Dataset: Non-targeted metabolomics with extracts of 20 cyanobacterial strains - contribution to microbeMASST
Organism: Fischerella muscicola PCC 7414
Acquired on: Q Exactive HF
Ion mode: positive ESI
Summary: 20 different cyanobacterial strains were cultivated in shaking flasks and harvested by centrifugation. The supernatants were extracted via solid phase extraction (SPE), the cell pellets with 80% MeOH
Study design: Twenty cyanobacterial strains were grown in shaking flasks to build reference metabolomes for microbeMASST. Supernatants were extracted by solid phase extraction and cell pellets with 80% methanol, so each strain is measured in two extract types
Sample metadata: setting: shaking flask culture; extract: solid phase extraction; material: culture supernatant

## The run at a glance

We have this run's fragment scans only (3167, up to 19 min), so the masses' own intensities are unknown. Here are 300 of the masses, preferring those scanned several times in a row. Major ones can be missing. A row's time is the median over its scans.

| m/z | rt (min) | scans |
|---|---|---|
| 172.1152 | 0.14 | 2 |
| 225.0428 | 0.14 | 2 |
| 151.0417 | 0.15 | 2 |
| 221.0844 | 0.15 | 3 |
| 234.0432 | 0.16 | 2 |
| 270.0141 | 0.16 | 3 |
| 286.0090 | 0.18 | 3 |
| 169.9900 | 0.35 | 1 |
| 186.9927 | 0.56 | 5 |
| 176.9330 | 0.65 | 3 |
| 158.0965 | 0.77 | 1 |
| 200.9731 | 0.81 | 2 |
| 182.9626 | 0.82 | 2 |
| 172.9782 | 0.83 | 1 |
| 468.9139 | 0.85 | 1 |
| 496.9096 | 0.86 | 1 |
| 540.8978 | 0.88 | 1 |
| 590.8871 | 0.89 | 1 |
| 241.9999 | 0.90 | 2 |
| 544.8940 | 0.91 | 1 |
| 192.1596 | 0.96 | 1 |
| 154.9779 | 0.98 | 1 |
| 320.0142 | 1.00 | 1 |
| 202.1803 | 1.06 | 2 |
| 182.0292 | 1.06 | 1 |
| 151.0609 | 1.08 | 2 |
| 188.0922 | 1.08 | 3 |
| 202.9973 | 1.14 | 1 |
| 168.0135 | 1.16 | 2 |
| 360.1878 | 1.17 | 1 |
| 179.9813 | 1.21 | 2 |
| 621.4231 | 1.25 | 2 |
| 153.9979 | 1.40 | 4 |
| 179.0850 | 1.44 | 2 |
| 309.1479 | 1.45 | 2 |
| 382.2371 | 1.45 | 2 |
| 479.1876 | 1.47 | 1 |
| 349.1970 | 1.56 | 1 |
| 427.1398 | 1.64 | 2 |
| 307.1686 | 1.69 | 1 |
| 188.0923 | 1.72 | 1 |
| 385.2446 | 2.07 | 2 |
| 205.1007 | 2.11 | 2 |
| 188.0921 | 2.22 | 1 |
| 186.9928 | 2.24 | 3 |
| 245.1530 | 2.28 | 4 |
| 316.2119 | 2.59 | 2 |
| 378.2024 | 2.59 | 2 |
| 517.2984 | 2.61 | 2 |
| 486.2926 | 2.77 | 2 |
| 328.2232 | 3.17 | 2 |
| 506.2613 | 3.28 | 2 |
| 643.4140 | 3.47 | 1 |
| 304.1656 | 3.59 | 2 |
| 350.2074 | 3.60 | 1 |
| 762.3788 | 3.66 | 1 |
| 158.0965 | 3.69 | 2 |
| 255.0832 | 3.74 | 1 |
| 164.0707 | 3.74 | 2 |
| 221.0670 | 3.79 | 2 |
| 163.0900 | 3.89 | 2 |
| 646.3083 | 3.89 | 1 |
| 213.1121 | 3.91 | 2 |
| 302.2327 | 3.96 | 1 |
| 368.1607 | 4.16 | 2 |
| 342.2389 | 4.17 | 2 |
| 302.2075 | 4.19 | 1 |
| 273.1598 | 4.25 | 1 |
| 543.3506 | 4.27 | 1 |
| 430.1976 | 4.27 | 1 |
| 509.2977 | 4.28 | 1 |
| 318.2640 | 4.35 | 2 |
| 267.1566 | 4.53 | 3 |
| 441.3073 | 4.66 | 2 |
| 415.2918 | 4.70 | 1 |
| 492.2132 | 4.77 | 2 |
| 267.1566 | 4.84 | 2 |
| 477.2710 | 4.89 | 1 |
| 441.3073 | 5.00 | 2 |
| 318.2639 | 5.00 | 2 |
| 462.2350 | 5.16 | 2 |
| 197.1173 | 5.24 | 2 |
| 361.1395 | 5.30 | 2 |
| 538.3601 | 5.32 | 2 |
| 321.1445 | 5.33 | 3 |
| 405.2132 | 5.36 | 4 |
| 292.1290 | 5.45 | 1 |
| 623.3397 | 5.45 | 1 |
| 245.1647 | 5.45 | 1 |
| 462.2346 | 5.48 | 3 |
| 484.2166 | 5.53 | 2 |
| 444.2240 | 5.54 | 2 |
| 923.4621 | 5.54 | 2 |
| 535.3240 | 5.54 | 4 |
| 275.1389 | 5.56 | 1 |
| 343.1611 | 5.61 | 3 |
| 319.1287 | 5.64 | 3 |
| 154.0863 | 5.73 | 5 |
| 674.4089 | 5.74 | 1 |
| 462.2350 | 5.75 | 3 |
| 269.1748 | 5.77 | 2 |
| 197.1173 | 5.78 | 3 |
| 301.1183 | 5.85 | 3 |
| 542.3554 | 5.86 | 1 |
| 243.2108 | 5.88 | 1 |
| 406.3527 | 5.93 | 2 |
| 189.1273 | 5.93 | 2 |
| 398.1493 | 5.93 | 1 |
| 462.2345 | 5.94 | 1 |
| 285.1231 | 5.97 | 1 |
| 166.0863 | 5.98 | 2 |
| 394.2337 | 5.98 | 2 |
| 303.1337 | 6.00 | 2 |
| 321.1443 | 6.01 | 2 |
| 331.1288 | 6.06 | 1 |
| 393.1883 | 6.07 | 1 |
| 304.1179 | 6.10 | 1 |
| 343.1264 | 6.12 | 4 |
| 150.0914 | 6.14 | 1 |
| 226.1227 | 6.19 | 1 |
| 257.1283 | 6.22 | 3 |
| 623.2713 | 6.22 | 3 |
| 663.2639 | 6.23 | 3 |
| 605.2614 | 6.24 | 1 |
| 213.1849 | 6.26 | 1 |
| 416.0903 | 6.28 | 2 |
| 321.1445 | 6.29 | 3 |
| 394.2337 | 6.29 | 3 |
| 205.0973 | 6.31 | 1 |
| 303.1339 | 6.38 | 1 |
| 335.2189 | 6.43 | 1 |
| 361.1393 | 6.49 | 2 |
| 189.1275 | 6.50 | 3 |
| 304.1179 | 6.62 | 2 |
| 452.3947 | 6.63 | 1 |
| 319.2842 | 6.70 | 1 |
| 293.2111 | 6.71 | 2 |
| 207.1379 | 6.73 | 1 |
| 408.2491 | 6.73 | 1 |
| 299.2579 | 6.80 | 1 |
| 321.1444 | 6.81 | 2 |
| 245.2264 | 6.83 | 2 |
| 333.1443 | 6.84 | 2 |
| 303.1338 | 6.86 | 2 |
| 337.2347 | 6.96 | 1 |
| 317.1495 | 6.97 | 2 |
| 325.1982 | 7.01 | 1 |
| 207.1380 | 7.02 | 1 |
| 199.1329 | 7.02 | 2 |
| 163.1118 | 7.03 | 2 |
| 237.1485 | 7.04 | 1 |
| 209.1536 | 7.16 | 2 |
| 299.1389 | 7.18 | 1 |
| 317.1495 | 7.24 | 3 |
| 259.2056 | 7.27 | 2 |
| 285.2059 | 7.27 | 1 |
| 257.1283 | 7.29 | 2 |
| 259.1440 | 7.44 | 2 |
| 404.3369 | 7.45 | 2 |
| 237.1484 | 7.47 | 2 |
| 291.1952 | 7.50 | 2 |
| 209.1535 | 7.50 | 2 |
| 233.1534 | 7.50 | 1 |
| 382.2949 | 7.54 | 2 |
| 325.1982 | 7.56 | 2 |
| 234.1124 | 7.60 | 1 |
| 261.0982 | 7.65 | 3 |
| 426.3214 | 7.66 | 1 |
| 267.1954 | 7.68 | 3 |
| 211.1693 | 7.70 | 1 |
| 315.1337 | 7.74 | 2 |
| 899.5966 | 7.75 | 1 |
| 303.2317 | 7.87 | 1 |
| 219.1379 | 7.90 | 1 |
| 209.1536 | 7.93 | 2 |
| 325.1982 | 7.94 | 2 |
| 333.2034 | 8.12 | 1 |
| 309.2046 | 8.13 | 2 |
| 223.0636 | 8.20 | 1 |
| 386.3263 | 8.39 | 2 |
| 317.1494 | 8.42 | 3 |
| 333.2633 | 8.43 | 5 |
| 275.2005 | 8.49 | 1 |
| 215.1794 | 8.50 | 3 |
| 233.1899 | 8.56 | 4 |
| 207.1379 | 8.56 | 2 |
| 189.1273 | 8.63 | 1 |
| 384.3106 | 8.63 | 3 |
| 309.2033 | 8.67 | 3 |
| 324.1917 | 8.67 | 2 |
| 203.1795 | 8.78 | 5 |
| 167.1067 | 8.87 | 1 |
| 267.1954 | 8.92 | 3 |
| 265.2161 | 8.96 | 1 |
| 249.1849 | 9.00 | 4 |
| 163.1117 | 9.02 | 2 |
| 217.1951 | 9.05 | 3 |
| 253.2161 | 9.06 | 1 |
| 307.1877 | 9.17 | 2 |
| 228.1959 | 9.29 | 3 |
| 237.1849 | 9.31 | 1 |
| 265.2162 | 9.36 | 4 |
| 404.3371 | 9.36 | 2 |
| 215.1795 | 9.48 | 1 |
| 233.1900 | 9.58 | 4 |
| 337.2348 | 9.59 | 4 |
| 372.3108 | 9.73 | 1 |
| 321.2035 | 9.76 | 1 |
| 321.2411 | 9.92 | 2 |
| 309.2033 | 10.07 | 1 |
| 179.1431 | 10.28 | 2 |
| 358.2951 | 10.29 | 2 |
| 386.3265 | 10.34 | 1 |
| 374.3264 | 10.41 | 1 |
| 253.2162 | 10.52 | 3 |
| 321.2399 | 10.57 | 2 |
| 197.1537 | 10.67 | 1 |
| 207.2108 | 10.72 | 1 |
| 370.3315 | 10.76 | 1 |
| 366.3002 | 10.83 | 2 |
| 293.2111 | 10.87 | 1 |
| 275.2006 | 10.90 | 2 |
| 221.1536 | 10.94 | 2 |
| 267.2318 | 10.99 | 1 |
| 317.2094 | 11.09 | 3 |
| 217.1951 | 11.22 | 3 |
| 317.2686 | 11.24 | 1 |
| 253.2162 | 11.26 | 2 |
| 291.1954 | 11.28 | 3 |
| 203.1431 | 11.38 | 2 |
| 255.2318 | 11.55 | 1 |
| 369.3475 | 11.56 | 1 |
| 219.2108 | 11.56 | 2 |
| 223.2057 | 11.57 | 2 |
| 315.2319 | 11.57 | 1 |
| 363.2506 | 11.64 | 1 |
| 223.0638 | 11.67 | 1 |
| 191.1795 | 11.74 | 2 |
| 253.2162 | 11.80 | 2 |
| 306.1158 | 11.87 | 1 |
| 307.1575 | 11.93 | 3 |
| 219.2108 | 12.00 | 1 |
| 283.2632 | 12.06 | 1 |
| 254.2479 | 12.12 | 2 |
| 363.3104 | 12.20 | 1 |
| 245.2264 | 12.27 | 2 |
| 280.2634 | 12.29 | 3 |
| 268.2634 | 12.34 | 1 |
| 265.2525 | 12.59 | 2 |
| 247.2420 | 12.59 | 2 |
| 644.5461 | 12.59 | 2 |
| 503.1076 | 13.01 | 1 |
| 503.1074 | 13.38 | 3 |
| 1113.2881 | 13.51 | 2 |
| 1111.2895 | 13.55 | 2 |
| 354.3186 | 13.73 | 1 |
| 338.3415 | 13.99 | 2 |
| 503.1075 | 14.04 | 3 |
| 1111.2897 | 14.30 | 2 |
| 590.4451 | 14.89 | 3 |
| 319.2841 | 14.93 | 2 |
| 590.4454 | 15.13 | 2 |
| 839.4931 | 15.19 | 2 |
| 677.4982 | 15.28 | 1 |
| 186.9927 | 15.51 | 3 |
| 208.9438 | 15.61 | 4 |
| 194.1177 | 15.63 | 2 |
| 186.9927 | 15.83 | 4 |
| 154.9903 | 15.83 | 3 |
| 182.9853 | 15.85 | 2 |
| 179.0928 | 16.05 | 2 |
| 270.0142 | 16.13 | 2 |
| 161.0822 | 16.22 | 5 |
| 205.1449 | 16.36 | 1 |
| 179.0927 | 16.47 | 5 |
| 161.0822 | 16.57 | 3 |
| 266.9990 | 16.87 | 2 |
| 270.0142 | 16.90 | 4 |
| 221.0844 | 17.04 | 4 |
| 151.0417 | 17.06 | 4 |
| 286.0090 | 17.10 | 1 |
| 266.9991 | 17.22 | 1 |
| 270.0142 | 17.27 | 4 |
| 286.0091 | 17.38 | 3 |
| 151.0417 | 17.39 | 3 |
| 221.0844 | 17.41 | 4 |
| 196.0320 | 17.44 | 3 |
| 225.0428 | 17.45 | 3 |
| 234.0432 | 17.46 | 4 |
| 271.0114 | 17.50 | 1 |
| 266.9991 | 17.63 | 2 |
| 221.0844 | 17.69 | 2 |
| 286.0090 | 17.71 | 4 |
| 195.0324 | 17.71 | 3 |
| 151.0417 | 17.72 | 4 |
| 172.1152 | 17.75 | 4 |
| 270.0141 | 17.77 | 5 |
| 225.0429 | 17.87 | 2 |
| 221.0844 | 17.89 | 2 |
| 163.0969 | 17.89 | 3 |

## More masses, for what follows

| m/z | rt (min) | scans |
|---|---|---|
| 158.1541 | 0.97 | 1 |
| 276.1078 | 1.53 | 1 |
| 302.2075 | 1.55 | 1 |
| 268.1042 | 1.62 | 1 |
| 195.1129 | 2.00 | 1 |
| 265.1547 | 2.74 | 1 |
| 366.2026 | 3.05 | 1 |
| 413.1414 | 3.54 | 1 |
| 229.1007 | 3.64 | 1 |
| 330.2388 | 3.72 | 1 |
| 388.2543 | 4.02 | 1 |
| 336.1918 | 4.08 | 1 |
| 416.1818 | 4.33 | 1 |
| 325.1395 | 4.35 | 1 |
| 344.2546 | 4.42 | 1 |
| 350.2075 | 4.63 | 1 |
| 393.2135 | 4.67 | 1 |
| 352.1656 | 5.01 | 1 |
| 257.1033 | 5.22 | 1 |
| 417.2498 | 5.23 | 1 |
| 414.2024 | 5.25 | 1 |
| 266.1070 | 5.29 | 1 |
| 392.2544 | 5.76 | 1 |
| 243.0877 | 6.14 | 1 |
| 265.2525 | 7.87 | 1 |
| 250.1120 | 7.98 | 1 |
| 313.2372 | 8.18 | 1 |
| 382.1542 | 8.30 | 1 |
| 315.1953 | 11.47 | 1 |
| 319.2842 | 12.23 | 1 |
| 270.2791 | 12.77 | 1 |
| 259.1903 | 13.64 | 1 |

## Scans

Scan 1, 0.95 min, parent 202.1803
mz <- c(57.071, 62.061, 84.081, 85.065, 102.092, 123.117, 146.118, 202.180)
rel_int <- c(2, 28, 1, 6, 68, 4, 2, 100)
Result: Neutral formula C11H23NO2 ([M+H]+); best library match 4-Hydroxy-1-(2-hydroxyethyl)-2,2,6,6-tetramethylpiperidine, SMILES CC1(C)CC(O)CC(C)(C)N1CCO.
Peaks:
62.061 C2H8NO+
84.081 C5H10N+ tetrahydropyridinium (piperidine type)
85.065 C5H9O+
102.092 C5H12NO+
123.117 C9H15+
146.118 C7H16NO2+ (loss of C4H8)
202.180 C11H24NO2+ precursor

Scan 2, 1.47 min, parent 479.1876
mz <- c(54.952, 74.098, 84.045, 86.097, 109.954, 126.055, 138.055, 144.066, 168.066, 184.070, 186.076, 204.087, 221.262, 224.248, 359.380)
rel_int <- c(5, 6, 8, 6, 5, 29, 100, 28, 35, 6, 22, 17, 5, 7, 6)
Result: [M+H-H2O]+ of C19H32N2O13; probably (NAG)(NAM)-None, CC(=O)NC1C(OC2C(CO)OC(O)C(NC(C)=O)C2OC(C)C(=O)O)OC(CO)C(O)C1O or a near isomer.
Peaks:
74.098 C4H12N+
84.045 C4H6NO+
86.097 C5H12N+
126.055 C6H8NO2+
138.055 C7H8NO2+
144.066 C6H10NO3+
168.066 C8H10NO3+
186.076 C8H12NO4+
204.087 C8H14NO5+
Candidates, with the chance of each:
(NAG)(NAM)-None, CC(=O)NC1C(OC2C(CO)OC(O)C(NC(C)=O)C2OC(C)C(=O)O)OC(CO)C(O)C1O as [M+H-H2O]+ (47%)
(NAG)(anNAM)-None, CC(=O)NC1C(OC2C3COC(O3)C(NC(C)=O)C2OC(C)C(=O)O)OC(CO)C(O)C1O as [M+H]+ (7%)
beta-MurNAc-(1->4)-GlcpNAc, CC(=O)NC1C(O)OC(CO)C(OC2OC(CO)C(O)C(OC(C)C(=O)O)C2NC(C)=O)C1O as [M+H-H2O]+ (7%)
CC(=O)NC1C(OC(=O)C(C)OC2C(O)C(CO)OC(O)C2NC(C)=O)OC(CO)C(O)C1O as [M+H-H2O]+ (3%)
something else (36%)

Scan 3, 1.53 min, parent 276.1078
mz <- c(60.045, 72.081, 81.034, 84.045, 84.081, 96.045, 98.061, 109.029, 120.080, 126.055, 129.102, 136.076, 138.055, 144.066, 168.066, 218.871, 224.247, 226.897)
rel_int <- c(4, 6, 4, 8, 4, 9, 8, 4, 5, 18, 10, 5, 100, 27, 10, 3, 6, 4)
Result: Likely N-Acetylmuramic Acid, CC(=O)NC1C(O)OC(CO)C(O)C1OC(C)C(=O)O (C11H19NO8, [M+H-H2O]+). Class: Organooxygen compounds.
Peaks:
60.045 C2H6NO+
72.081 C4H10N+
84.045 C4H6NO+
96.045 C5H6NO+
98.061 C5H8NO+
109.029 C6H5O2+
120.080 C8H10N+
126.055 C6H8NO2+
136.076 C8H10NO+
138.055 C7H8NO2+
144.066 C6H10NO3+
168.066 C8H10NO3+
Candidates, with the chance of each:
N-Acetylmuramic Acid, CC(=O)NC1C(O)OC(CO)C(O)C1OC(C)C(=O)O as [M+H-H2O]+ (75%)
CC(O)=NC1C2OCC(O2)C(O)C1OC(C)C(=O)O as [M+H]+ (13%)
something else (12%)

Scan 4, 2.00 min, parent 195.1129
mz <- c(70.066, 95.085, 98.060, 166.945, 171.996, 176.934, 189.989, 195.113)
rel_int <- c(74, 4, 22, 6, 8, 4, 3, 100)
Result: Tentatively O=C1C2CCCN2C(=O)C2CCCN12 or a related isomer (C10H14N2O2, [M+H]+).
Peaks:
70.066 C4H8N+
95.085 C7H11+
98.060 C5H8NO+ (loss of C5H7NO)
195.113 C10H15N2O2+ precursor

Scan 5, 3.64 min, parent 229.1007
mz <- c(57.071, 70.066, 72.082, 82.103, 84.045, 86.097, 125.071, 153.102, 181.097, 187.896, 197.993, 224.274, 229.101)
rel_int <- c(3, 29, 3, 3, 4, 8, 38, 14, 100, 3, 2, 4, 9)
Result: Tentatively cyclo(methionylpropyl), CSCCC1NC(=O)C2CCCN2C1=O or a related isomer (C10H16N2O2S, [M+H]+).
Peaks:
70.066 C4H8N+
84.045 C4H6NO+
86.097 C5H12N+
125.071 C6H9N2O+
153.102 C8H13N2O+ (loss of C2H4OS)
181.097 C9H13N2O2+ (loss of CH4S)
229.101 C10H17N2O2S+ precursor

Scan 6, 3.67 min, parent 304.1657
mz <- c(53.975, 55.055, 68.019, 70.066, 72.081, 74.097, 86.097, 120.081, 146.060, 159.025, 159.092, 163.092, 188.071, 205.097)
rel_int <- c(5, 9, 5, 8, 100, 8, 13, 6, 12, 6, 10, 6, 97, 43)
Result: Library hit: Val-trp; C16H21N3O3; [M+H]+; CC(C)C(N)C(=O)NC(Cc1c[nH]c2ccccc12)C(=O)O.
Peaks:
55.055 C4H7+
70.066 C4H8N+
72.081 C4H10N+ valine immonium
86.097 C5H12N+
120.081 C8H10N+
146.060 C9H8NO+
159.092 C10H11N2+ tryptophan immonium
188.071 C11H10NO2+
205.097 C11H13N2O2+ (loss of C5H9NO)

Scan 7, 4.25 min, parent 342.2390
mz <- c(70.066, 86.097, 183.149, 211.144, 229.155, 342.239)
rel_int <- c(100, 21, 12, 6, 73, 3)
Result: C17H31N3O4, seen as [M+H]+. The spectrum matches diprotin A, CCC(C)C(N)C(=O)N1CCCC1C(=O)NC(C(=O)O)C(C)CC (MSI level 2). Isomers are not excluded. Belongs to Organic acids and derivatives > Carboxylic acids and derivatives.
Peaks:
70.066 C4H8N+
86.097 C5H12N+
183.149 C10H19N2O+
211.144 C11H19N2O2+
229.155 C11H21N2O3+
342.239 C17H32N3O4+ precursor

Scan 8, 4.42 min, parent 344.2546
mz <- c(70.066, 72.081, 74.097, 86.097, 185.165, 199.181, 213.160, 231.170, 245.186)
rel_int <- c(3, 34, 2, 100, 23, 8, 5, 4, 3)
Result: Tentatively Val-Leu-Ile, CCC(C)C(NC(=O)C(CC(C)C)NC(=O)C(N)C(C)C)C(=O)O or a related isomer (C17H33N3O4, [M+H]+). Class: Polypeptides.
Peaks:
72.081 C4H10N+
86.097 C5H12N+
185.165 C10H21N2O+
199.181 C11H23N2O+
213.160 C11H21N2O2+

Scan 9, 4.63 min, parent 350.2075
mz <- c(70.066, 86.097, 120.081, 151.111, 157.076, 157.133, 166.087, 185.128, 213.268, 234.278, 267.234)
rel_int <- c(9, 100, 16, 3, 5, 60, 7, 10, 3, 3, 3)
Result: [M+H]+ of C18H27N3O4; probably Ile-Ala-Phe, CCC(C)C(N)C(=O)NC(C)C(=O)NC(Cc1ccccc1)C(=O)O or a near isomer. Class: Polypeptides.
Peaks:
70.066 C4H8N+
86.097 C5H12N+
120.081 C8H10N+
157.076 C10H9N2+
157.133 C8H17N2O+
166.087 C9H12NO2+
185.128 C9H17N2O2+

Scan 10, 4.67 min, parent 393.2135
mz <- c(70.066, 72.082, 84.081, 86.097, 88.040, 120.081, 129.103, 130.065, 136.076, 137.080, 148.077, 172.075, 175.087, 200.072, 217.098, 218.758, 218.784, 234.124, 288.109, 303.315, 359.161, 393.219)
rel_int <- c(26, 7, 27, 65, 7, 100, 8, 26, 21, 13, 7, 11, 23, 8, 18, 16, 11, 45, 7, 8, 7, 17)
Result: Tentatively Asn-Phe-Leu, CC(C)CC(NC(=O)C(Cc1ccccc1)NC(=O)C(N)CC(N)=O)C(=O)O or a related isomer (C19H28N4O5, [M+H]+). Class: Polypeptides.
Peaks:
70.066 C4H8N+
72.082 C4H10N+
84.081 C5H10N+
86.097 C5H12N+
88.040 C3H6NO2+
120.081 C8H10N+
129.103 C6H13N2O+
130.065 C9H8N+
136.076 C8H10NO+
148.077 C9H10NO+
172.075 C11H10NO+
175.087 C10H11N2O+
200.072 C12H10NO2+
217.098 C12H13N2O2+
234.124 C12H16N3O2+
393.219 C19H29N4O5+ precursor
Candidates for C19H28N4O5 [M+H]+, with the chance of each:
Asn-Phe-Leu, CC(C)CC(NC(=O)C(Cc1ccccc1)NC(=O)C(N)CC(N)=O)C(=O)O (32%)
Asn-Phe-Ile, CCC(C)C(NC(=O)C(Cc1ccccc1)NC(=O)C(N)CC(N)=O)C(=O)O (9%)
something else (59%)

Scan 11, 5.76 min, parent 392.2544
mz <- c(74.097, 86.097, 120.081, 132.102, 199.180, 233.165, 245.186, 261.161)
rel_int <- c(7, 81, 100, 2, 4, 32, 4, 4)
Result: Tentatively Phe-Leu-Ile, CCC(C)C(NC(=O)C(CC(C)C)NC(=O)C(N)Cc1ccccc1)C(=O)O or a related isomer (C21H33N3O4, [M+H]+). Class: Polypeptides.
Peaks:
74.097 C4H12N+
86.097 C5H12N+
120.081 C8H10N+
233.165 C14H21N2O+

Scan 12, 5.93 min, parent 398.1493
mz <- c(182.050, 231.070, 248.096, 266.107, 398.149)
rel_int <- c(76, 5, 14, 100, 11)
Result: Likely 2-Methylthioribosyl-trans-zeatin, CSc1nc(NCC=C(C)CO)c2ncn(C3OC(CO)C(O)C3O)c2n1 (C16H23N5O5S, [M+H]+).
Candidates for C16H23N5O5S [M+H]+, with the chance of each:
2-Methylthioribosyl-trans-zeatin, CSc1nc(NCC=C(C)CO)c2ncn(C3OC(CO)C(O)C3O)c2n1 (71%)
something else (29%)

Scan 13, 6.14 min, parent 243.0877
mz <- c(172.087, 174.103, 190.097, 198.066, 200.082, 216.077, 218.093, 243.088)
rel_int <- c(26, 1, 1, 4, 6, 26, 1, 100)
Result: Level 2: lumichrome | C12H10N4O2 | [M+H]+ | Cc1cc2nc3nc(O)nc(O)c3nc2cc1C.
Peaks:
172.087 C10H10N3+ (loss of C2HNO2)
198.066 C11H8N3O+ (loss of CH3NO)
200.082 C11H10N3O+ (loss of HNCO)
216.077 C11H10N3O2+ (loss of HCN)
243.088 C12H11N4O2+ precursor

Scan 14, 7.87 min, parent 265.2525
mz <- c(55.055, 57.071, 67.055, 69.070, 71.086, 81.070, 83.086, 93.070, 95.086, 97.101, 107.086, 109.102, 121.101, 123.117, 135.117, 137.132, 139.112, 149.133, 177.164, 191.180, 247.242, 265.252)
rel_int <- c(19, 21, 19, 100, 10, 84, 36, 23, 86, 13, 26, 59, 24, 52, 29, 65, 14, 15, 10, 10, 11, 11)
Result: Lipid FA 18:1 (C18H34O2, [M+H-H2O]+), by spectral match.
Peaks:
55.055 C4H7+
57.071 C4H9+
67.055 C5H7+
69.070 C5H9+
71.086 C5H11+
81.070 C6H9+
83.086 C6H11+
93.070 C7H9+
95.086 C7H11+
97.101 C7H13+
107.086 C8H11+
109.102 C8H13+
121.101 C9H13+
123.117 C9H15+
135.117 C10H15+
137.132 C10H17+
139.112 C9H15O+
149.133 C11H17+
177.164 C13H21+ (loss of C5H12O)
191.180 C14H23+ (loss of C4H10O)
247.242 C18H31+ (loss of H2O)
265.252 C18H33O+ precursor

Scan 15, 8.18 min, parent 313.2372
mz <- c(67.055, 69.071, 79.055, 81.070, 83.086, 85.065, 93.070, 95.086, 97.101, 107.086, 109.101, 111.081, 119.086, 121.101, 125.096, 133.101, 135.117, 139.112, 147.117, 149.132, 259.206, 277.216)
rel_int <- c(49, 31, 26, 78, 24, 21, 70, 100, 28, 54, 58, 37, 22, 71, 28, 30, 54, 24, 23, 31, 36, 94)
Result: Tentatively the lipid FA 18:1;O3 (C18H34O5, [M+H-H2O]+).
Peaks:
67.055 C5H7+
69.071 C5H9+
79.055 C6H7+
81.070 C6H9+
83.086 C6H11+
85.065 C5H9O+
93.070 C7H9+
95.086 C7H11+
97.101 C7H13+
107.086 C8H11+
109.101 C8H13+
111.081 C7H11O+
119.086 C9H11+
121.101 C9H13+
125.096 C8H13O+
133.101 C10H13+
135.117 C10H15+
139.112 C9H15O+
147.117 C11H15+
149.132 C11H17+
259.206 C18H27O+ (loss of 3 H2O)

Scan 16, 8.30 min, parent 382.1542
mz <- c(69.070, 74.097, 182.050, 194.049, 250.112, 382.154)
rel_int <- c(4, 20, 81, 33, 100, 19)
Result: Likely CSc1nc(NCC=C(C)C)c2ncn(C3OC(CO)C(O)C3O)c2n1 (C16H23N5O4S, [M+H]+). Class: Purine nucleosides.
Peaks:
74.097 C4H12N+
382.154 C16H24N5O4S+ precursor
Candidates for C16H23N5O4S [M+H]+, with the chance of each:
CSc1nc(NCC=C(C)C)c2ncn(C3OC(CO)C(O)C3O)c2n1 (77%)
something else (23%)

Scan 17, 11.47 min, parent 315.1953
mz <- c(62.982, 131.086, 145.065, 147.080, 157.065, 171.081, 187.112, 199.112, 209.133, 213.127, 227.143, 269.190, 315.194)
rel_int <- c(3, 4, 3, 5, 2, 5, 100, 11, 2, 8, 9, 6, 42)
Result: C20H26O3, seen as [M+H]+. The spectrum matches 1,4a-dimethyl-9-oxo-7-propan-2-yl-3,4,10,10a-tetrahydro-2H-phenanthrene-1-carboxylic acid, CC(C)c1ccc2c(c1)C(=O)CC1C(C)(C(=O)O)CCCC21C (MSI level 2). Belongs to Lipids and lipid-like molecules / Prenol lipids.
Peaks:
131.086 C10H11+
145.065 C10H9O+
147.080 C10H11O+
171.081 C12H11O+
187.112 C13H15O+
199.112 C14H15O+
209.133 C16H17+
227.143 C16H19O+ (loss of C4H8O2)
269.190 C19H25O+ (loss of CH2O2)
315.194 C20H27O3+ precursor

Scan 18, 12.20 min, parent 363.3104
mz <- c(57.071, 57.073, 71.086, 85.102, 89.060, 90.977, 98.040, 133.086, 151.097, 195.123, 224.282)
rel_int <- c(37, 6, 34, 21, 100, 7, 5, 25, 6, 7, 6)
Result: [M+H]+ of C20H42O5; probably 3,6,9,12-Tetraoxatetracosan-1-ol, CCCCCCCCCCCCOCCOCCOCCOCCO or a near isomer. Class: Organooxygen compounds.
Peaks:
57.071 C4H9+
71.086 C5H11+
85.102 C6H13+
151.097 C6H15O4+
195.123 C8H19O5+

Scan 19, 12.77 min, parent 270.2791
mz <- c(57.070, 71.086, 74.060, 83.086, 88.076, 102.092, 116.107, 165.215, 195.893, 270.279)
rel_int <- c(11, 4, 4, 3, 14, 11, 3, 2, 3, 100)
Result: Tentatively Heptadecanamide, CCCCCCCCCCCCCCCCC(N)=O or a related isomer (C17H35NO, [M+H]+). Class: Fatty Acyls.
Peaks:
57.070 C4H9+
71.086 C5H11+
74.060 C3H8NO+
83.086 C6H11+
88.076 C4H10NO+
102.092 C5H12NO+
116.107 C6H14NO+
270.279 C17H36NO+ precursor

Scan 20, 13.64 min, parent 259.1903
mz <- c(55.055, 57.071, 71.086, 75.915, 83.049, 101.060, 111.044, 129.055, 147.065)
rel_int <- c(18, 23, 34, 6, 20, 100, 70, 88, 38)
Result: [M+H]+ of C14H26O4; probably Mono(2-ethylhexyl) adipate, CCCCC(CC)COC(=O)CCCCC(=O)O or a near isomer. Class: Fatty Acyls.
Peaks:
55.055 C4H7+
57.071 C4H9+
71.086 C5H11+
83.049 C5H7O+
101.060 C5H9O2+
111.044 C6H7O2+
129.055 C6H9O3+
147.065 C6H11O4+
Candidates for C14H26O4 [M+H]+, with the chance of each:
Mono(2-ethylhexyl) adipate, CCCCC(CC)COC(=O)CCCCC(=O)O (40%)
Diisobutyl adipate, CC(C)COC(=O)CCCCC(=O)OCC(C)C (4%)
something else (56%)

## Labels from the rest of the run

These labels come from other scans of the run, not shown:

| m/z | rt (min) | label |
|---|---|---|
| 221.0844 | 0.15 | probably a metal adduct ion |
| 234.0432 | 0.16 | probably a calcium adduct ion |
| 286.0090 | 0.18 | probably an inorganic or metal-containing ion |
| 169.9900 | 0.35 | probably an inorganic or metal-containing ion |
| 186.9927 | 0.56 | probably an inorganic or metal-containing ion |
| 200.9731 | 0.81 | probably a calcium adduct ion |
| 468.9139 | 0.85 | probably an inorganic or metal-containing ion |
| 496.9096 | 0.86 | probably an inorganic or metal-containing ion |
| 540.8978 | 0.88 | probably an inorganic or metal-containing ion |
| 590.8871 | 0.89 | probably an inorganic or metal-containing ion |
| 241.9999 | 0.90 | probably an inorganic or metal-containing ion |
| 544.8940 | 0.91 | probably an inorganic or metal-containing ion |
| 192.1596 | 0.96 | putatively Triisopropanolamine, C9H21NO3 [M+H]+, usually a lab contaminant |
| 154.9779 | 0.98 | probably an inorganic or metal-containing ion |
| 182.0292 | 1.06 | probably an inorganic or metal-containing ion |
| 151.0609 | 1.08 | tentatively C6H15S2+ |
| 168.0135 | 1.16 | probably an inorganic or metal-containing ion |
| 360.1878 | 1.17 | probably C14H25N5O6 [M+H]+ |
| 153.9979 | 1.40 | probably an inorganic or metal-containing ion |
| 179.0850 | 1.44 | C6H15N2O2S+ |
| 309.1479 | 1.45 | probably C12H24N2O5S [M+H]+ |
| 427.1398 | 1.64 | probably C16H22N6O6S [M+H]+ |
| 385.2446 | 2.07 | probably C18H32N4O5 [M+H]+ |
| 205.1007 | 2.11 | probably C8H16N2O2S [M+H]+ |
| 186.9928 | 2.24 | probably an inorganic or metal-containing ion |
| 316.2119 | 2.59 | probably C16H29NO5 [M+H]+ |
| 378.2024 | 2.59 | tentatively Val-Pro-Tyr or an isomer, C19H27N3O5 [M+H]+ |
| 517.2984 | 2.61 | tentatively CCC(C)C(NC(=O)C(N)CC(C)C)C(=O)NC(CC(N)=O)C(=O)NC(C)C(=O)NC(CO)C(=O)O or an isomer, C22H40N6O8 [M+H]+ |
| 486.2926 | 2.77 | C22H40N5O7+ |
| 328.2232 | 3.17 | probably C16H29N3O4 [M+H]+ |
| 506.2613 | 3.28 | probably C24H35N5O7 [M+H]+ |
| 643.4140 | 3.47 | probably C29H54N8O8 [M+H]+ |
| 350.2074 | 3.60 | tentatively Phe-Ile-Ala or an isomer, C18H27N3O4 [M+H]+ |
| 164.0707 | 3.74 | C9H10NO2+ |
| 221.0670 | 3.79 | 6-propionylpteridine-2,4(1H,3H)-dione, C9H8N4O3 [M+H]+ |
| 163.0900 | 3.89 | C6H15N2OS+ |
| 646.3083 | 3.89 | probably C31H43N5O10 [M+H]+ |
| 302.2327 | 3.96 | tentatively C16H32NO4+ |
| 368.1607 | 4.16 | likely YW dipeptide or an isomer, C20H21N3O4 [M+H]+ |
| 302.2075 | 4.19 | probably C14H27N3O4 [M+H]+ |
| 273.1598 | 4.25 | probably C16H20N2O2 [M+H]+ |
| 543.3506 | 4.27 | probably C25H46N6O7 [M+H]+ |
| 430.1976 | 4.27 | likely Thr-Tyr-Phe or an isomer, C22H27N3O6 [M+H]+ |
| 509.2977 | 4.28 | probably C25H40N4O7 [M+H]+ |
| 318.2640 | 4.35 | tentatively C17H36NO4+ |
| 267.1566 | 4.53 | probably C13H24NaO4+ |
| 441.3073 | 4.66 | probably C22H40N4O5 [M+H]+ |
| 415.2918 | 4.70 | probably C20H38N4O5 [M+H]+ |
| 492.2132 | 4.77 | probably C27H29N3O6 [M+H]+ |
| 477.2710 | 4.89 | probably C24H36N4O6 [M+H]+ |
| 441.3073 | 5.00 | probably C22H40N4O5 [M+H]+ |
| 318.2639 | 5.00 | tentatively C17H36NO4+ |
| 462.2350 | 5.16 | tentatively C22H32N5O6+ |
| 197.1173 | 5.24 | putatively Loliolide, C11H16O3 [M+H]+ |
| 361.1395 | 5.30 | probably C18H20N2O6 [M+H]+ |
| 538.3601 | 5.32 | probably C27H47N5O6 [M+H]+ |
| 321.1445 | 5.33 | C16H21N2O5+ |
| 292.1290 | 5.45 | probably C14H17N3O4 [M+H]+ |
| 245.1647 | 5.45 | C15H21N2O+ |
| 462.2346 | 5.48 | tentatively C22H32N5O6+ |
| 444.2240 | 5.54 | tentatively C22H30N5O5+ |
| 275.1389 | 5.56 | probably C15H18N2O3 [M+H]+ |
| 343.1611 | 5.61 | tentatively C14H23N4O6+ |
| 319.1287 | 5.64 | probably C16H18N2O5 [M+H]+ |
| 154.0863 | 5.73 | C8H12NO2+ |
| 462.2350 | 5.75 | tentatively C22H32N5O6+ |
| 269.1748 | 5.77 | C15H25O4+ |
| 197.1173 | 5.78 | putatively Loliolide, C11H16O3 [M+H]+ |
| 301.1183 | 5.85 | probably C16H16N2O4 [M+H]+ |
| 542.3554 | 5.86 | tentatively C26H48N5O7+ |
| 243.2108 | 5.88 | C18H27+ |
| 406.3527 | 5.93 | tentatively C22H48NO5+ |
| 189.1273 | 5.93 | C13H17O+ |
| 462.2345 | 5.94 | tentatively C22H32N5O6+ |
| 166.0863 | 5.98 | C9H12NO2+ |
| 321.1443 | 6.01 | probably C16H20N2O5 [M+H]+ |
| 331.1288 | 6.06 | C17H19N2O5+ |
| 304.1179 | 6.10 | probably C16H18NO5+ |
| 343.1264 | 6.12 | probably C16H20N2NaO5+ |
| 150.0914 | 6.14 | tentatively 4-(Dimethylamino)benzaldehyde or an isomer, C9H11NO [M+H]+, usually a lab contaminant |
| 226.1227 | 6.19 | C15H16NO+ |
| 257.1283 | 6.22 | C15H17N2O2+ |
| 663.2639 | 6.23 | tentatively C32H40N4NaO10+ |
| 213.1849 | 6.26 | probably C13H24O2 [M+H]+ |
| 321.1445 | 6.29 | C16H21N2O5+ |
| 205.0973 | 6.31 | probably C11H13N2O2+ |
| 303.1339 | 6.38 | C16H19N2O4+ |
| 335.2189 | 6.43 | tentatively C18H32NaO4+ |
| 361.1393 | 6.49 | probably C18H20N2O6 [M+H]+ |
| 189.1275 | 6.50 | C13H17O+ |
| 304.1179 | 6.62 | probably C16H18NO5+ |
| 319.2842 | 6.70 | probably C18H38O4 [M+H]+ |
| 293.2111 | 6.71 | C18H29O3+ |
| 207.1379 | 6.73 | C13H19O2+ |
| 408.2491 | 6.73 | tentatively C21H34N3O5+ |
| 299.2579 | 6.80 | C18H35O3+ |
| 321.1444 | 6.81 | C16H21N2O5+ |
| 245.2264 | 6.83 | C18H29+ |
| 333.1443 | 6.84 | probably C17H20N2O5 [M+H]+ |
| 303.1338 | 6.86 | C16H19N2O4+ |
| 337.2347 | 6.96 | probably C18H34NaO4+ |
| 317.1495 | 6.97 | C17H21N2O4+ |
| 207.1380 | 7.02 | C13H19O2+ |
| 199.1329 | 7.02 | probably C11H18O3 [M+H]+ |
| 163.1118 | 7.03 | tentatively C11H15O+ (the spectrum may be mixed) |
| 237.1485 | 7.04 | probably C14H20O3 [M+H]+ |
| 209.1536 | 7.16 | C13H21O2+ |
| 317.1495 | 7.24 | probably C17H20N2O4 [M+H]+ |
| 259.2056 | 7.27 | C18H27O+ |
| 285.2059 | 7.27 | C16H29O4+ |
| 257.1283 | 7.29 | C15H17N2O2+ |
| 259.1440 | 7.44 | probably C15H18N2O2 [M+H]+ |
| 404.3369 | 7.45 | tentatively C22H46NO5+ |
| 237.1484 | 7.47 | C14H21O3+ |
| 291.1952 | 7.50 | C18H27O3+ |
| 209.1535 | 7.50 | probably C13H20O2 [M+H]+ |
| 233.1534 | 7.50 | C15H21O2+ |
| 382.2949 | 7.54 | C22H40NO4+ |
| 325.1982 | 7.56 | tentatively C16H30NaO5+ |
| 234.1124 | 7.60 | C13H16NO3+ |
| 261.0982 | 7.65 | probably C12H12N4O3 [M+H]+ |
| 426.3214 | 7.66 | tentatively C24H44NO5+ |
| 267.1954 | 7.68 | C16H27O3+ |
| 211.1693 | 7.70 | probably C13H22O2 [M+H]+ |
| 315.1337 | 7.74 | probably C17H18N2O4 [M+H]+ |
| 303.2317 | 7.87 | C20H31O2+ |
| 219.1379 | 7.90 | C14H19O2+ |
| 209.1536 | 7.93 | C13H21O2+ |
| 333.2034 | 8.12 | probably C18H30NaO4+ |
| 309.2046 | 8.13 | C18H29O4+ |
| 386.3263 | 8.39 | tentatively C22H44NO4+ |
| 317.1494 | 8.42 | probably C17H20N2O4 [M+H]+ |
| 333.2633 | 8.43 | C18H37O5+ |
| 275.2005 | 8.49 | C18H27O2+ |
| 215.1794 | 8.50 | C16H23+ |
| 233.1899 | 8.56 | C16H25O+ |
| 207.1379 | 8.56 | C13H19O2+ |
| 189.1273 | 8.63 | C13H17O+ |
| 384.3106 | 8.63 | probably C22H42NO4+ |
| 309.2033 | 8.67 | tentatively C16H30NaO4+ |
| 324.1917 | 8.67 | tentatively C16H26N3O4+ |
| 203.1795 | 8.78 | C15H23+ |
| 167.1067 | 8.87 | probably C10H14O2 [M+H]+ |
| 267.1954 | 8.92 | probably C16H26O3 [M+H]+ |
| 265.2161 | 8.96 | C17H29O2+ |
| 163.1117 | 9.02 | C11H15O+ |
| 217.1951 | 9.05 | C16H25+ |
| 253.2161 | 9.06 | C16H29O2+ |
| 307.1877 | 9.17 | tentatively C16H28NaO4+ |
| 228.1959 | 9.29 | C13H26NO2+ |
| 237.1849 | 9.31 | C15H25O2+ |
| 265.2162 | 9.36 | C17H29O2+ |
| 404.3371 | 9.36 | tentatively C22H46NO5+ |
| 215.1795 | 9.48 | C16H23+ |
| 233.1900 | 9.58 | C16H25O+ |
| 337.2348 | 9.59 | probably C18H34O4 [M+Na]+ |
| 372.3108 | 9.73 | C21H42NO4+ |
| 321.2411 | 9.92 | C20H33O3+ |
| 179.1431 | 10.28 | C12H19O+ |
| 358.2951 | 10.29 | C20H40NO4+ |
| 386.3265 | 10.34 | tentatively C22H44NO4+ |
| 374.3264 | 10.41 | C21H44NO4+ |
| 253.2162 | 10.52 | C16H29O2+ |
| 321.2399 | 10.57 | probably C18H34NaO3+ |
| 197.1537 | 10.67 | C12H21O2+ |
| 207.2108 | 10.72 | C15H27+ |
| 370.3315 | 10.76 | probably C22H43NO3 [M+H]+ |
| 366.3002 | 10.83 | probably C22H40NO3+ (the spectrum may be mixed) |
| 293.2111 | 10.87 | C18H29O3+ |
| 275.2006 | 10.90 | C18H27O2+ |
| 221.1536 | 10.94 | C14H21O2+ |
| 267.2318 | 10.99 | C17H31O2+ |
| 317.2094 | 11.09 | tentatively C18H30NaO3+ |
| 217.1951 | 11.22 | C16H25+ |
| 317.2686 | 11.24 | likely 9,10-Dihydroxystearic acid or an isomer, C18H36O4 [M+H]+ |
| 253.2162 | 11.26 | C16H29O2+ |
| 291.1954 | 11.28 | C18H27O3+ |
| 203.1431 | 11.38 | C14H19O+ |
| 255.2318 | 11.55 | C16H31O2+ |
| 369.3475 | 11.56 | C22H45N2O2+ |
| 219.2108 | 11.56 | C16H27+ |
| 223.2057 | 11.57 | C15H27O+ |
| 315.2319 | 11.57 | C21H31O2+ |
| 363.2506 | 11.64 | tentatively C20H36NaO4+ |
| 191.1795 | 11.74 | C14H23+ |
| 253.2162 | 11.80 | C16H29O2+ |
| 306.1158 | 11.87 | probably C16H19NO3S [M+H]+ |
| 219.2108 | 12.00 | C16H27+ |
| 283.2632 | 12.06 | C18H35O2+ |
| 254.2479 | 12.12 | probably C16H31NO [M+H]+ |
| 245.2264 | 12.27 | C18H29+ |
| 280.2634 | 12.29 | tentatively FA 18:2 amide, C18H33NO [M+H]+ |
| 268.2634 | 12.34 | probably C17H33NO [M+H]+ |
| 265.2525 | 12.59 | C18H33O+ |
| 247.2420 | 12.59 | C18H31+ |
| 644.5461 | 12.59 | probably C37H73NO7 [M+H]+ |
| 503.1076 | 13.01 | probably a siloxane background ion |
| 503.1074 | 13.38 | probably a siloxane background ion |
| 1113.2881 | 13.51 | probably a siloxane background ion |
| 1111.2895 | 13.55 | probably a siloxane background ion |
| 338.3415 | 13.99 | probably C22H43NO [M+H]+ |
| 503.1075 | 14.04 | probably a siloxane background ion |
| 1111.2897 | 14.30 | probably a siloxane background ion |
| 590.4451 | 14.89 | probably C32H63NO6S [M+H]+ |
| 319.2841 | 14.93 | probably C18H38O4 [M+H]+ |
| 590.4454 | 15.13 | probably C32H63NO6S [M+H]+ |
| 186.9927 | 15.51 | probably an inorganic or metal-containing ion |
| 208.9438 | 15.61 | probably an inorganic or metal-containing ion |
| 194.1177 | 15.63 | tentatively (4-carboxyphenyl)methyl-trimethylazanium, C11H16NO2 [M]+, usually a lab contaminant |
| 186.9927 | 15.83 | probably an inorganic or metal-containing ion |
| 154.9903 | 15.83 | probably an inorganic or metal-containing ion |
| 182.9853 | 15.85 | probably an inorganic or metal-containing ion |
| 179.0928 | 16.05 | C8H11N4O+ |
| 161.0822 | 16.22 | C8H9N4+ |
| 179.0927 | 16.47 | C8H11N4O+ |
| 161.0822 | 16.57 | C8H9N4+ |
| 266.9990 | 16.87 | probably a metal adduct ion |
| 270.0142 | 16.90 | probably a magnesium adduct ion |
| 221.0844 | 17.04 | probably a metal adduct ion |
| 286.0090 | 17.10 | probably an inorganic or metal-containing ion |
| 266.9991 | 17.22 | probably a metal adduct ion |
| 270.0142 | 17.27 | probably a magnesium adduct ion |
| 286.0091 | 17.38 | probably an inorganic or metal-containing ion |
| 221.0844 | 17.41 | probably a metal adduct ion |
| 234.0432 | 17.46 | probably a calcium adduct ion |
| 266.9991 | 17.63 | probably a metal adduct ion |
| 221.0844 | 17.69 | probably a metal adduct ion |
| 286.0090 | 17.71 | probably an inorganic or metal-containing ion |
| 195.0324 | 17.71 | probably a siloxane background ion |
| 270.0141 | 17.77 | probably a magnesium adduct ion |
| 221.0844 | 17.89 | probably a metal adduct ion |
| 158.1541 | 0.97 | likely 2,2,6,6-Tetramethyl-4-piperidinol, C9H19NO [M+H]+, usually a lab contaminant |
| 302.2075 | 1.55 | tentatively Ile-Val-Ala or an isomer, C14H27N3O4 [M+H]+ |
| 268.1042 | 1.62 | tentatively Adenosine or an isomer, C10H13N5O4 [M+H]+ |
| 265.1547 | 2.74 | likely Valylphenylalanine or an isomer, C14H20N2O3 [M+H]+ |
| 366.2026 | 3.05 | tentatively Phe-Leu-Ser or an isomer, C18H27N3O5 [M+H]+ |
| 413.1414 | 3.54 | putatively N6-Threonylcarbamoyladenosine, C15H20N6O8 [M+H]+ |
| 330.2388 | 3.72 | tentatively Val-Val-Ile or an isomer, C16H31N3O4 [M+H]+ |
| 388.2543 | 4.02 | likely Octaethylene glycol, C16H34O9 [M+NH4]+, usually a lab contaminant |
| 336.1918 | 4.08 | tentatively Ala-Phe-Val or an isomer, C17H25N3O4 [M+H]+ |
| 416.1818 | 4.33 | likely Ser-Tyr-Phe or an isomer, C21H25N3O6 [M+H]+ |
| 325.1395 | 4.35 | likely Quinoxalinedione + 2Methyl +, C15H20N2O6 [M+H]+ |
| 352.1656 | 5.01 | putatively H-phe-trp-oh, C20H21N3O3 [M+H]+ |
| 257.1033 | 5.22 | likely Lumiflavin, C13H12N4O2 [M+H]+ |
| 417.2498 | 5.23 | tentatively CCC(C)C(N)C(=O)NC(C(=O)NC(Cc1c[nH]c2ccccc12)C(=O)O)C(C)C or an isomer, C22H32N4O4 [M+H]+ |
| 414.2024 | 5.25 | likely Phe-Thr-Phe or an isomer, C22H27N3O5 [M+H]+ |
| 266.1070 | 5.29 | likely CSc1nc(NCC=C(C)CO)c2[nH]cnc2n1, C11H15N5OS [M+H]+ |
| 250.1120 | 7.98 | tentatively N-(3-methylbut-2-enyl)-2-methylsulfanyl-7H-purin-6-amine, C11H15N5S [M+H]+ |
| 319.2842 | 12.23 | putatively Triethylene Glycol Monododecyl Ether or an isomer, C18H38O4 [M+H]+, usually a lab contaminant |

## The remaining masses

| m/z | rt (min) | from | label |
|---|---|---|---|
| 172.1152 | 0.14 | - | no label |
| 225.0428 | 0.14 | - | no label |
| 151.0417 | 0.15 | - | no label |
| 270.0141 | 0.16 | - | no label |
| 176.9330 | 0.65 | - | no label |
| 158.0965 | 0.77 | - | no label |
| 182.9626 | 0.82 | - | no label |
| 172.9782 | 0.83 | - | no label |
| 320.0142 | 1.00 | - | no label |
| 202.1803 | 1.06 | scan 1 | putatively 4-Hydroxy-1-(2-hydroxyethyl)-2,2,6,6-tetramethylpiperidine, C11H23NO2 [M+H]+, usually a lab contaminant |
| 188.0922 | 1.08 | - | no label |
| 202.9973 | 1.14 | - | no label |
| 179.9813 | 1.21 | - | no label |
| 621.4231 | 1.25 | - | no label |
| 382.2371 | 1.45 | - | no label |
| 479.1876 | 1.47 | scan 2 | likely (NAG)(NAM)-None or an isomer, C19H32N2O13 [M+H-H2O]+ |
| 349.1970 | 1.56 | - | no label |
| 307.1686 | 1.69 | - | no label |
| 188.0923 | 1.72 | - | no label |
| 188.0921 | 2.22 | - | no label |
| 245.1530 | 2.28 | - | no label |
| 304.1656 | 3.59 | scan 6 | putatively Val-trp, C16H21N3O3 [M+H]+ |
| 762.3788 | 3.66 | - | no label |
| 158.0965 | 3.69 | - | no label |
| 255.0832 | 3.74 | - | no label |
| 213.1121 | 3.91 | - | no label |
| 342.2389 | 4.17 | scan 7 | putatively diprotin A or an isomer, C17H31N3O4 [M+H]+ |
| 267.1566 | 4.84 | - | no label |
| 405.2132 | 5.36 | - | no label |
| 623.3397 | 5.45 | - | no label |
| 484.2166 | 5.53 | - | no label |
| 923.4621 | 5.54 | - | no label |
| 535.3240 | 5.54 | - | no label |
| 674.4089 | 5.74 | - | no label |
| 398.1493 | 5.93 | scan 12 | likely 2-Methylthioribosyl-trans-zeatin, C16H23N5O5S [M+H]+ |
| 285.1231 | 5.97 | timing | probably [M+H-2H2O]+ of the molecule that gives 321.1443 (C16H20N2O5) |
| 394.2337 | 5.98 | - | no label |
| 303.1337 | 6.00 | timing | probably [M+H-H2O]+ of the molecule that gives 321.1443 (C16H20N2O5) |
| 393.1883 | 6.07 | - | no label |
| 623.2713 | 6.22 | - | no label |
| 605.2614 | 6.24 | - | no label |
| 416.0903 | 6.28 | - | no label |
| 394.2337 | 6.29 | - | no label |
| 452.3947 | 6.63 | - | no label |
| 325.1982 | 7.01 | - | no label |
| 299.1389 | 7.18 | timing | probably [M+H-H2O]+ of the molecule that gives 317.1495 (C17H20N2O4) |
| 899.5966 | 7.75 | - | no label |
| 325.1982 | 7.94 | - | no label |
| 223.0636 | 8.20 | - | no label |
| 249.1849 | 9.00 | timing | probably [M+H-H2O]+ of the molecule that gives 267.1954 (C16H26O3) |
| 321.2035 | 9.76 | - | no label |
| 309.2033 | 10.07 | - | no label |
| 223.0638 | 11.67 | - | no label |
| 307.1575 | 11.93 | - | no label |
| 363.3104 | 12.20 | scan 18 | likely 3,6,9,12-Tetraoxatetracosan-1-ol or an isomer, C20H42O5 [M+H]+, usually a lab contaminant |
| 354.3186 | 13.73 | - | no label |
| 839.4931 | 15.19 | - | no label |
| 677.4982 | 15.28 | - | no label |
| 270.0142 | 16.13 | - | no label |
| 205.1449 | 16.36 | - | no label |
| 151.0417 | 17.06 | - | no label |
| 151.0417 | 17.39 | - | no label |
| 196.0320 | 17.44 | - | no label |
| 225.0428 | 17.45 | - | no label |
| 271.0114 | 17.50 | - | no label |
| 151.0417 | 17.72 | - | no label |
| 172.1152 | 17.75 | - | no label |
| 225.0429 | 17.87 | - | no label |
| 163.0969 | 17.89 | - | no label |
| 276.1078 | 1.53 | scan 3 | likely N-Acetylmuramic Acid, C11H19NO8 [M+H-H2O]+ |
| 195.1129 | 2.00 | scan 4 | tentatively O=C1C2CCCN2C(=O)C2CCCN12 or an isomer, C10H14N2O2 [M+H]+ |
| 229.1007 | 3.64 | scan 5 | tentatively cyclo(methionylpropyl) or an isomer, C10H16N2O2S [M+H]+ |
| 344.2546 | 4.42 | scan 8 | tentatively Val-Leu-Ile or an isomer, C17H33N3O4 [M+H]+ |
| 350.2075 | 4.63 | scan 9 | likely Ile-Ala-Phe or an isomer, C18H27N3O4 [M+H]+ |
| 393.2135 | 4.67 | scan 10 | tentatively Asn-Phe-Leu or an isomer, C19H28N4O5 [M+H]+ |
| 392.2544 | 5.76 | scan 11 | tentatively Phe-Leu-Ile or an isomer, C21H33N3O4 [M+H]+ |
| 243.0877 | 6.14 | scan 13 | putatively lumichrome, C12H10N4O2 [M+H]+ |
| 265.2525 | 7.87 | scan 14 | putatively FA 18:1, C18H34O2 [M+H-H2O]+ |
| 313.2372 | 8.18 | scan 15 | tentatively FA 18:1;O3, C18H34O5 [M+H-H2O]+ |
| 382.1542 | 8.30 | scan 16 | likely CSc1nc(NCC=C(C)C)c2ncn(C3OC(CO)C(O)C3O)c2n1, C16H23N5O4S [M+H]+ |
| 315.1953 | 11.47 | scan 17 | putatively 1,4a-dimethyl-9-oxo-7-propan-2-yl-3,4,10,10a-tetrahydro-2H-phenanthrene-1-carboxylic acid, C20H26O3 [M+H]+ |
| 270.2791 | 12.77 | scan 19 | tentatively Heptadecanamide or an isomer, C17H35NO [M+H]+, usually a lab contaminant |
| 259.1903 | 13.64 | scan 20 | likely Mono(2-ethylhexyl) adipate or an isomer, C14H26O4 [M+H]+, usually a lab contaminant |

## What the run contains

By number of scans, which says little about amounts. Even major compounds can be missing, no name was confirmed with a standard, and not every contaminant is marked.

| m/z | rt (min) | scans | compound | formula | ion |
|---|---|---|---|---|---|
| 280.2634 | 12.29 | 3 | tentatively FA 18:2 amide | C18H33NO | [M+H]+ |
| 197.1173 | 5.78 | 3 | putatively Loliolide | C11H16O3 | [M+H]+ |
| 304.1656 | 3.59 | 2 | putatively Val-trp | C16H21N3O3 | [M+H]+ |
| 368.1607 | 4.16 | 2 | likely YW dipeptide or an isomer | C20H21N3O4 | [M+H]+ |
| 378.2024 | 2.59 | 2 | tentatively Val-Pro-Tyr or an isomer | C19H27N3O5 | [M+H]+ |
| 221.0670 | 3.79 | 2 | 6-propionylpteridine-2,4(1H,3H)-dione | C9H8N4O3 | [M+H]+ |
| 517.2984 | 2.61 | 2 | tentatively CCC(C)C(NC(=O)C(N)CC(C)C)C(=O)NC(CC(N)=O)C(=O)NC(C)C(=O)NC(CO)C(=O)O or an isomer | C22H40N6O8 | [M+H]+ |
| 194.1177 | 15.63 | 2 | tentatively (4-carboxyphenyl)methyl-trimethylazanium, usually a lab contaminant | C11H16NO2 | [M]+ |
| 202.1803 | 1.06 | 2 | putatively 4-Hydroxy-1-(2-hydroxyethyl)-2,2,6,6-tetramethylpiperidine, usually a lab contaminant | C11H23NO2 | [M+H]+ |
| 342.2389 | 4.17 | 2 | putatively diprotin A or an isomer | C17H31N3O4 | [M+H]+ |
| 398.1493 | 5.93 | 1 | likely 2-Methylthioribosyl-trans-zeatin | C16H23N5O5S | [M+H]+ |
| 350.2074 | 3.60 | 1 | tentatively Phe-Ile-Ala or an isomer | C18H27N3O4 | [M+H]+ |
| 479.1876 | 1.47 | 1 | likely (NAG)(NAM)-None or an isomer | C19H32N2O13 | [M+H-H2O]+ |
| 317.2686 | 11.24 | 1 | likely 9,10-Dihydroxystearic acid or an isomer | C18H36O4 | [M+H]+ |
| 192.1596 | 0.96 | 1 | putatively Triisopropanolamine, usually a lab contaminant | C9H21NO3 | [M+H]+ |
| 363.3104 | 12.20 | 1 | likely 3,6,9,12-Tetraoxatetracosan-1-ol or an isomer, usually a lab contaminant | C20H42O5 | [M+H]+ |
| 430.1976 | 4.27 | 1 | likely Thr-Tyr-Phe or an isomer | C22H27N3O6 | [M+H]+ |
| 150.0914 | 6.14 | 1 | tentatively 4-(Dimethylamino)benzaldehyde or an isomer, usually a lab contaminant | C9H11NO | [M+H]+ |
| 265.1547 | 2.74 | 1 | likely Valylphenylalanine or an isomer | C14H20N2O3 | [M+H]+ |
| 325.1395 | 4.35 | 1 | likely Quinoxalinedione + 2Methyl + | C15H20N2O6 | [M+H]+ |
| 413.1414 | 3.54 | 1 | putatively N6-Threonylcarbamoyladenosine | C15H20N6O8 | [M+H]+ |
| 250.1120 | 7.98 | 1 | tentatively N-(3-methylbut-2-enyl)-2-methylsulfanyl-7H-purin-6-amine | C11H15N5S | [M+H]+ |
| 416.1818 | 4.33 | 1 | likely Ser-Tyr-Phe or an isomer | C21H25N3O6 | [M+H]+ |
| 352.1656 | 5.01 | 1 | putatively H-phe-trp-oh | C20H21N3O3 | [M+H]+ |
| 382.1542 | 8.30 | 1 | likely CSc1nc(NCC=C(C)C)c2ncn(C3OC(CO)C(O)C3O)c2n1 | C16H23N5O4S | [M+H]+ |
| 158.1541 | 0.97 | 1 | likely 2,2,6,6-Tetramethyl-4-piperidinol, usually a lab contaminant | C9H19NO | [M+H]+ |
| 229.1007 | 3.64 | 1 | tentatively cyclo(methionylpropyl) or an isomer | C10H16N2O2S | [M+H]+ |
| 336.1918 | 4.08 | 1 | tentatively Ala-Phe-Val or an isomer | C17H25N3O4 | [M+H]+ |
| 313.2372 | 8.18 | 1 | tentatively FA 18:1;O3 | C18H34O5 | [M+H-H2O]+ |
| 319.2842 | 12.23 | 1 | putatively Triethylene Glycol Monododecyl Ether or an isomer, usually a lab contaminant | C18H38O4 | [M+H]+ |
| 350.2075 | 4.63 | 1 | likely Ile-Ala-Phe or an isomer | C18H27N3O4 | [M+H]+ |
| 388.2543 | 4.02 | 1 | likely Octaethylene glycol, usually a lab contaminant | C16H34O9 | [M+NH4]+ |
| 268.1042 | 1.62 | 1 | tentatively Adenosine or an isomer | C10H13N5O4 | [M+H]+ |
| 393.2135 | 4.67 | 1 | tentatively Asn-Phe-Leu or an isomer | C19H28N4O5 | [M+H]+ |
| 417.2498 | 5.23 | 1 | tentatively CCC(C)C(N)C(=O)NC(C(=O)NC(Cc1c[nH]c2ccccc12)C(=O)O)C(C)C or an isomer | C22H32N4O4 | [M+H]+ |
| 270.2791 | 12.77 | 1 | tentatively Heptadecanamide or an isomer, usually a lab contaminant | C17H35NO | [M+H]+ |
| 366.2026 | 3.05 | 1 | tentatively Phe-Leu-Ser or an isomer | C18H27N3O5 | [M+H]+ |
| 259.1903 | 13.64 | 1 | likely Mono(2-ethylhexyl) adipate or an isomer, usually a lab contaminant | C14H26O4 | [M+H]+ |
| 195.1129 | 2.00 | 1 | tentatively O=C1C2CCCN2C(=O)C2CCCN12 or an isomer | C10H14N2O2 | [M+H]+ |
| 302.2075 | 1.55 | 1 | tentatively Ile-Val-Ala or an isomer | C14H27N3O4 | [M+H]+ |
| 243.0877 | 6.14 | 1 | putatively lumichrome | C12H10N4O2 | [M+H]+ |
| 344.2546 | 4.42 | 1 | tentatively Val-Leu-Ile or an isomer | C17H33N3O4 | [M+H]+ |
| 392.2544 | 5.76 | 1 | tentatively Phe-Leu-Ile or an isomer | C21H33N3O4 | [M+H]+ |
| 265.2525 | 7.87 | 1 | putatively FA 18:1 | C18H34O2 | [M+H-H2O]+ |
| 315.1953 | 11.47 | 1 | putatively 1,4a-dimethyl-9-oxo-7-propan-2-yl-3,4,10,10a-tetrahydro-2H-phenanthrene-1-carboxylic acid | C20H26O3 | [M+H]+ |
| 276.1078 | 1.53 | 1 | likely N-Acetylmuramic Acid | C11H19NO8 | [M+H-H2O]+ |
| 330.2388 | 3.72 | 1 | tentatively Val-Val-Ile or an isomer | C16H31N3O4 | [M+H]+ |
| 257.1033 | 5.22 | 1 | likely Lumiflavin | C13H12N4O2 | [M+H]+ |
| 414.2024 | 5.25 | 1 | likely Phe-Thr-Phe or an isomer | C22H27N3O5 | [M+H]+ |
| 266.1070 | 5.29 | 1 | likely CSc1nc(NCC=C(C)CO)c2[nH]cnc2n1 | C11H15N5OS | [M+H]+ |